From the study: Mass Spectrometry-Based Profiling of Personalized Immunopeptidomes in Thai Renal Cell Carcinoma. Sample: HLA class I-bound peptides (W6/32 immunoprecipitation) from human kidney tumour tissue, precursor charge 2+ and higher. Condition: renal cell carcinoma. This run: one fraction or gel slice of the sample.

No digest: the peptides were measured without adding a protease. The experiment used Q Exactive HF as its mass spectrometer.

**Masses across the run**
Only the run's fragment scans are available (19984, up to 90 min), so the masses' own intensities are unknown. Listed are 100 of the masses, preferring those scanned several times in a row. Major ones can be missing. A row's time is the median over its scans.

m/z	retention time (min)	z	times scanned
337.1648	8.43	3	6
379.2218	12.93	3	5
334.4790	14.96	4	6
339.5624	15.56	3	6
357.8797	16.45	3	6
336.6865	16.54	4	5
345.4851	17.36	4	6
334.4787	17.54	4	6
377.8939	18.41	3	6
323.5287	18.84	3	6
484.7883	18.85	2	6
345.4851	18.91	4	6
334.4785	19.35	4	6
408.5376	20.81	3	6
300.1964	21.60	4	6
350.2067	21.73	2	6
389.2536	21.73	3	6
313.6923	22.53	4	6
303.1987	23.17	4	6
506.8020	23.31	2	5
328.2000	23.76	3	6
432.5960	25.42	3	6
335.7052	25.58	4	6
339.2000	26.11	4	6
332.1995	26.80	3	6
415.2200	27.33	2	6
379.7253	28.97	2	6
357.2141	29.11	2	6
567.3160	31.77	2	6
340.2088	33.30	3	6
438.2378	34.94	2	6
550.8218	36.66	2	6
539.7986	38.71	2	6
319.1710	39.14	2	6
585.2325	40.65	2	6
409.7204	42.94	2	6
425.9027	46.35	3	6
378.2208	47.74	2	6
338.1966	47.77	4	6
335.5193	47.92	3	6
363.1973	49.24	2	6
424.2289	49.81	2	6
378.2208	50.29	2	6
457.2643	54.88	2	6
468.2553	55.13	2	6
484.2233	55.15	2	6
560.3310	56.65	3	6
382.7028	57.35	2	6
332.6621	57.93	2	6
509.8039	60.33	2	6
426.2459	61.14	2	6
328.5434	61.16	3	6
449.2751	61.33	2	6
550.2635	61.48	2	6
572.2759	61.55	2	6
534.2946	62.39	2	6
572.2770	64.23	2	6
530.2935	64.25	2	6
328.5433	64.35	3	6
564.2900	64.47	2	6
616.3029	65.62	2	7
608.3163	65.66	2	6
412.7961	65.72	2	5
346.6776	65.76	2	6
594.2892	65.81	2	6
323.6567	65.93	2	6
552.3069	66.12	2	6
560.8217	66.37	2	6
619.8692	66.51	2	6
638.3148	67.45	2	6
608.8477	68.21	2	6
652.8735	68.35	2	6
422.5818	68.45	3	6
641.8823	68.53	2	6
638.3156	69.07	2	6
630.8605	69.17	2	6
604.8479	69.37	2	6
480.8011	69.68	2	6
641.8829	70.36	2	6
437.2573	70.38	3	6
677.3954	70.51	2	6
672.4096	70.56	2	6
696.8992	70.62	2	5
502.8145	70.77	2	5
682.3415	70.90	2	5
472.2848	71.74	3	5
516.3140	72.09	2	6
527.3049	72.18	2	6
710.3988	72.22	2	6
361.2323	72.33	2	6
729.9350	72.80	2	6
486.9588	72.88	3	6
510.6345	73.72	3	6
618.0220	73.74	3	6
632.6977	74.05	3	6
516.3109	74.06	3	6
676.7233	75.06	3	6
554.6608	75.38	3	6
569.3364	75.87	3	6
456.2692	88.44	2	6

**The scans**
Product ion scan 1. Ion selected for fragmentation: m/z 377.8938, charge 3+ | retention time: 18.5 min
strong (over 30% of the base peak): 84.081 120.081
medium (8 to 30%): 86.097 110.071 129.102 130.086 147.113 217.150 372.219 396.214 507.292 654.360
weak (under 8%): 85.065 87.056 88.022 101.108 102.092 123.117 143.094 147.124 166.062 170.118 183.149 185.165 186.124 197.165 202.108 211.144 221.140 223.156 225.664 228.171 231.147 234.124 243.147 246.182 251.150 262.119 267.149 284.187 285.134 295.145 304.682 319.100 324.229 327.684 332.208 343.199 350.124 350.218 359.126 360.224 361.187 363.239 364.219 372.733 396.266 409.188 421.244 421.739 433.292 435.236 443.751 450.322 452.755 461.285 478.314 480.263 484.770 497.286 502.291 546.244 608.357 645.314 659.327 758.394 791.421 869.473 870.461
Candidate peptides:
1) KVLHFFNVK: secure
Protein: Protein transport protein Sec24D (SEC24D, O94855)
Peak annotations:
- imm K-NH3, 84.081
- imm F, 120.081
- y1-H2O, 129.102
- imm H, 110.071
- y6^2+, 396.214
- y1, 147.113
- y1-NH3, 130.086
- y4, 507.292
- y5, 654.360
- parent-NH3^3+, 372.219
- imm L/I, 86.097
- b7-NH3^2+, 435.236
- int LH, 251.150
- y6, 791.421
- y8^2+, 502.291
- y7^2+, 452.755
- int FN, 262.119
- b4-NH3^2+, 231.147
- y3, 360.224
- b4-NH3, 461.285
- int VLH, 350.218
- int FFN, 409.188
- b4, 478.314
- y2, 246.182
- b2-NH3, 211.144
- imm N, 87.056
- int LH-CO, 223.156
- int HFFN, 546.244
- int HF, 285.134
- int FF-CO, 267.149
- y5^2+, 327.684
- b3-NH3, 324.229
- int FF, 295.145
- b5-NH3, 608.357
- b5-NH3^2+, 304.682
- a1, 101.108
- int FN-CO, 234.124
- b8-NH3^2+, 484.770
- y3-NH3, 343.199
- int FNV, 361.187
- b7^2+, 443.751
- b7-NH3, 869.473
- a4, 450.322
- int VLHF, 497.286
- b2, 228.171

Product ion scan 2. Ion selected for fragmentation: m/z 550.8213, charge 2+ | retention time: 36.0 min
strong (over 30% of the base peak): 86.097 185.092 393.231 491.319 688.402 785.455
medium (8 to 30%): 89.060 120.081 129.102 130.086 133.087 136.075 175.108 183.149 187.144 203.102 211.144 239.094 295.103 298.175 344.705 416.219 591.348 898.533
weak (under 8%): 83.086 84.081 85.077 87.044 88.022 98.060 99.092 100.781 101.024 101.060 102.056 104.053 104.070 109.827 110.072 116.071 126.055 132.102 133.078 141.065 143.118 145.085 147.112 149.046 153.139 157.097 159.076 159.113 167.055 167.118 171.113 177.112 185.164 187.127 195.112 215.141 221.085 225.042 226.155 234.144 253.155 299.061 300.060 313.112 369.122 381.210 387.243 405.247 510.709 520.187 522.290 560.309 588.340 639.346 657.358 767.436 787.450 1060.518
Candidate peptides:
1) TTLPPPLFSK: secure
Protein: GPI ethanolamine phosphate transferase 2, catalytic subunit (PIGG, Q5H8A4)
Peak annotations:
- imm L/I, 86.097
- y7, 785.455
- y7^2+, 393.231
- y6, 688.402
- b2-H2O, 185.092
- b2, 203.102
- b3-H2O, 298.175
- a2, 175.108
- y5, 591.348
- y6^2+, 344.705
- imm F, 120.081
- int TL-CO, 187.144
- int LP, 211.144
- int LP-CO, 183.149
- y8, 898.533
- y1-NH3, 130.086
- y1-H2O, 129.102
- imm K-NH3, 84.081
- y7-H2O, 767.436
- int PP, 195.112
- y1, 147.112
- int LPPP, 405.247
- y3, 381.210
- int PPPLFS, 639.346
- y2, 234.144
- int PP-CO, 167.118
- int TL, 215.141

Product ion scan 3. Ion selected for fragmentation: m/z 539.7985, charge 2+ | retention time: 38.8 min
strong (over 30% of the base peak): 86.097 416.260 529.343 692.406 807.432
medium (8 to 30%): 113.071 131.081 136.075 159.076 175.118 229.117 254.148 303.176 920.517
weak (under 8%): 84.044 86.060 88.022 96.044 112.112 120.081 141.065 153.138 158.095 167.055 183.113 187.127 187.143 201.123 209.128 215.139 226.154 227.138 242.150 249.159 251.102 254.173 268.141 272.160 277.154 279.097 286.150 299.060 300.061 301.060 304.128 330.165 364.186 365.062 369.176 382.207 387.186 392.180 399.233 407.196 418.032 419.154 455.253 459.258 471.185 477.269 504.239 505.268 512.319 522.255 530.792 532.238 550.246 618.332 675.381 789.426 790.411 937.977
Candidate peptides:
1) GTLDYILQR: secure
Protein: Alpha-ketoglutarate-dependent dioxygenase FTO (FTO, Q9C0B1)
Peak annotations:
- imm L/I, 86.097
- y6, 807.432
- y5, 692.406
- y3, 416.260
- y4, 529.343
- b2, 159.076
- b3-H2O, 254.148
- y1, 175.118
- a2, 131.081
- y7, 920.517
- imm Y, 136.075
- y2, 303.176
- int LD, 229.117
- int LDY, 392.180
- int TL-CO, 187.143
- b2-H2O, 141.065
- b4, 387.186
- int LD-CO, 201.123
- y2-NH3, 286.150
- y3-NH3, 399.233
- b4-H2O, 369.176
- b5-H2O, 532.238
- int DY, 279.097
- int YI-CO, 249.159
- int DY-CO, 251.102
- y6-NH3, 790.411
- int TL, 215.139
- b5, 550.246
- int TLD, 330.165
- y6-H2O, 789.426
- int YI, 277.154
- int LQ, 242.150
- b3, 272.160
- parent-H2O^2+, 530.792
- a5, 522.255
- imm Q-NH3, 84.044
- y4-NH3, 512.319
- y5-NH3, 675.381

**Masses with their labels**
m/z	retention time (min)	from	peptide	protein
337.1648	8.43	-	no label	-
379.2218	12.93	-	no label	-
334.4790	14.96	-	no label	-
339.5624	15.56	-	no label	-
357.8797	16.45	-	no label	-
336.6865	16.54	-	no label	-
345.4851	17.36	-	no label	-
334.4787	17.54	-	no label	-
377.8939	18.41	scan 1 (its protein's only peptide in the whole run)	KVLHFFNVK	SEC24D (rests on one peptide)
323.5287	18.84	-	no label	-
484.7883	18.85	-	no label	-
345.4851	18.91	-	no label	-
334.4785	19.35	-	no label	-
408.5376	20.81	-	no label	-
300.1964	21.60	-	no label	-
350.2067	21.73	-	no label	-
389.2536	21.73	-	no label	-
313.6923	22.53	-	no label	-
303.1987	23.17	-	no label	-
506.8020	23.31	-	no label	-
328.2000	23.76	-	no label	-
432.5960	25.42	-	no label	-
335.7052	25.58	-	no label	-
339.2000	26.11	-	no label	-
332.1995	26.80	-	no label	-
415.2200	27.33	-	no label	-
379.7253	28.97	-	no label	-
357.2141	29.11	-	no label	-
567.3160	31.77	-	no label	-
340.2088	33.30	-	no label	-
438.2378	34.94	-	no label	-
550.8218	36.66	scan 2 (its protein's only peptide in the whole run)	TTLPPPLFSK	PIGG (rests on one peptide)
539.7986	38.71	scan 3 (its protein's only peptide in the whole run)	GTLDYILQR	FTO (rests on one peptide)
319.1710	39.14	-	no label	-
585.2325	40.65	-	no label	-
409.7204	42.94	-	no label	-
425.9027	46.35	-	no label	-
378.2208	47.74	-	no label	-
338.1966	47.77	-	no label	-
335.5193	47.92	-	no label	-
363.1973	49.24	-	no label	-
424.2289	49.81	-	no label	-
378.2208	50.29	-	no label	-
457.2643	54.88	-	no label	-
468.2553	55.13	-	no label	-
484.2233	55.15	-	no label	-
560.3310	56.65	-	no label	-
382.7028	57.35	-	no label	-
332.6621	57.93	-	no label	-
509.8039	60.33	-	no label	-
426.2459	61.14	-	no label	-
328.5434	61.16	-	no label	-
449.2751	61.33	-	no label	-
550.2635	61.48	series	likely a PEG-type polymer or detergent, one of a series 44.026 Da apart in neutral mass	-
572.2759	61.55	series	likely a PEG-type polymer or detergent, one of a series 44.026 Da apart in neutral mass	-
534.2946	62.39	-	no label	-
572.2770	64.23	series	likely a PEG-type polymer or detergent, one of a series 44.026 Da apart in neutral mass	-
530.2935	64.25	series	likely a PEG-type polymer or detergent, one of a series 44.026 Da apart in neutral mass	-
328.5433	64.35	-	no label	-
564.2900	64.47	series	likely a PEG-type polymer or detergent, one of a series 44.026 Da apart in neutral mass	-
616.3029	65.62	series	likely a PEG-type polymer or detergent, one of a series 44.026 Da apart in neutral mass	-
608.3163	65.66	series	likely a PEG-type polymer or detergent, one of a series 44.026 Da apart in neutral mass	-
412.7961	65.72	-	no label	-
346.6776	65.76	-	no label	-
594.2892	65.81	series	likely a PEG-type polymer or detergent, one of a series 44.026 Da apart in neutral mass	-
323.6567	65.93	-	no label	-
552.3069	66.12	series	likely a PEG-type polymer or detergent, one of a series 44.026 Da apart in neutral mass	-
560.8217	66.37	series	likely a PEG-type polymer or detergent, one of a series 44.026 Da apart in neutral mass	-
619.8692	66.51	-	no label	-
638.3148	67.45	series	likely a PEG-type polymer or detergent, one of a series 44.026 Da apart in neutral mass	-
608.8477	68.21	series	likely a PEG-type polymer or detergent, one of a series 44.026 Da apart in neutral mass	-
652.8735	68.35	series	likely a PEG-type polymer or detergent, one of a series 44.026 Da apart in neutral mass	-
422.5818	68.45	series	likely a PEG-type polymer or detergent, one of a series 44.026 Da apart in neutral mass	-
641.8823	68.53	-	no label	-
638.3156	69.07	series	likely a PEG-type polymer or detergent, one of a series 44.026 Da apart in neutral mass	-
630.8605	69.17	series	likely a PEG-type polymer or detergent, one of a series 44.026 Da apart in neutral mass	-
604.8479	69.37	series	likely a PEG-type polymer or detergent, one of a series 44.026 Da apart in neutral mass	-
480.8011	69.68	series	likely a PEG-type polymer or detergent, one of a series 44.026 Da apart in neutral mass	-
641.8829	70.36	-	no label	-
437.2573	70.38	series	likely a PEG-type polymer or detergent, one of a series 44.026 Da apart in neutral mass	-
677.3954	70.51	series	likely a PEG-type polymer or detergent, one of a series 44.026 Da apart in neutral mass	-
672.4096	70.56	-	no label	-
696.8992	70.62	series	likely a PEG-type polymer or detergent, one of a series 44.026 Da apart in neutral mass	-
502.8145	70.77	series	likely a PEG-type polymer or detergent, one of a series 44.026 Da apart in neutral mass	-
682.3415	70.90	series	likely a PEG-type polymer or detergent, one of a series 44.026 Da apart in neutral mass	-
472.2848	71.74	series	likely a PEG-type polymer or detergent, one of a series 44.026 Da apart in neutral mass	-
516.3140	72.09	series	likely a PEG-type polymer or detergent, one of a series 44.026 Da apart in neutral mass	-
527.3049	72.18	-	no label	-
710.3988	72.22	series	likely a PEG-type polymer or detergent, one of a series 44.026 Da apart in neutral mass	-
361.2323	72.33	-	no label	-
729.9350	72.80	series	likely a PEG-type polymer or detergent, one of a series 44.026 Da apart in neutral mass	-
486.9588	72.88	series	likely a PEG-type polymer or detergent, one of a series 44.026 Da apart in neutral mass	-
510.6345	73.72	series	likely a PEG-type polymer or detergent, one of a series 44.026 Da apart in neutral mass	-
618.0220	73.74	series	likely a PEG-type polymer or detergent, one of a series 44.026 Da apart in neutral mass	-
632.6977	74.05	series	likely a PEG-type polymer or detergent, one of a series 44.026 Da apart in neutral mass	-
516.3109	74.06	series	likely a PEG-type polymer or detergent, one of a series 44.026 Da apart in neutral mass	-
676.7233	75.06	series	likely a PEG-type polymer or detergent, one of a series 44.026 Da apart in neutral mass	-
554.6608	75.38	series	likely a PEG-type polymer or detergent, one of a series 44.026 Da apart in neutral mass	-
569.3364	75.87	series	likely a PEG-type polymer or detergent, one of a series 44.026 Da apart in neutral mass	-
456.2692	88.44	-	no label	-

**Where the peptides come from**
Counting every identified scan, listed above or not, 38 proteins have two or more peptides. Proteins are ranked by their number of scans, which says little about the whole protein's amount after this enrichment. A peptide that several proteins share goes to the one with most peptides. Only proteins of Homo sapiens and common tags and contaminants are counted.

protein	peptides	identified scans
Low-density lipoprotein receptor-related protein 8 (LRP8, Q14114) (or a close relative)	3	35
PRELI domain-containing protein 1, mitochondrial (PRELID1, Q9Y255)	3	10
Albumin (ALB, P02769, Bos taurus), a common contaminant	5	9
Exostosin-2 (EXT2, Q93063)	2	8
Serine/threonine-protein kinase Kist (UHMK1, Q8TAS1)	3	7
Peptidyl-prolyl cis-trans isomerase FKBP9 (FKBP9, O95302)	3	6
Heat shock cognate 71 kDa protein (HSPA8, P11142)	3	6
Alpha-1-antichymotrypsin (SERPINA3, P01011)	2	6
HLA class II histocompatibility antigen, DR alpha chain (HLA-DRA, P01903)	2	6
Talin-1 (TLN1, Q9Y490)	3	5
Histone H2A type 1-B/E (H2AC4, P04908) (or a close relative)	2	5
E3 ubiquitin-protein ligase HECTD1 (HECTD1, Q9ULT8)	2	5
PDZ domain-containing protein 11 (PDZD11, Q5EBL8)	2	5
Caspase-1 (CASP1, P29466)	2	5
Cofilin-1 (CFL1, P23528)	2	4
Transportin-1 (TNPO1, Q92973)	2	4
Transformation/transcription domain-associated protein (TRRAP, Q9Y4A5)	2	4
Mitochondrial import inner membrane translocase subunit Tim23B (TIMM23B, Q5SRD1) (or a close relative)	2	4
Actin, cytoplasmic 2 (ACTG1, P63261) (or a close relative)	2	3
Neuroblast differentiation-associated protein AHNAK (AHNAK, Q09666)	2	3
Amine oxidase [flavin-containing] B (MAOB, P27338)	2	3
Histone H4 (H4C1, P62805)	2	3
Midasin (MDN1, Q9NU22)	2	3
Cytoplasmic dynein 1 heavy chain 1 (DYNC1H1, Q14204)	2	3
ADP-ribosylation factor GTPase-activating protein 3 (ARFGAP3, Q9NP61)	2	3
Exportin-6 (XPO6, Q96QU8)	2	3
Filamin-A (FLNA, P21333)	2	3
Oncostatin-M-specific receptor subunit beta (OSMR, Q99650)	2	3
AP-3 complex subunit delta-1 (AP3D1, O14617)	2	3
Protein ELYS (AHCTF1, Q8WYP5)	2	2
Heterogeneous nuclear ribonucleoprotein R (HNRNPR, O43390)	2	2
Tubulin beta-3 chain (TUBB3, Q13509) (or a close relative)	2	2
Transgelin-2 (TAGLN2, P37802)	2	2
ATP synthase peripheral stalk subunit OSCP, mitochondrial (ATP5PO, P48047)	2	2
Fibrinogen gamma chain (FGG, P02679)	2	2
Transitional endoplasmic reticulum ATPase (VCP, P55072)	2	2
Alpha-S1-casein (CSN1S1, P02662, Bos taurus), a common contaminant	2	2
Beta-casein (CSN2, P02666, Bos taurus), a common contaminant	2	2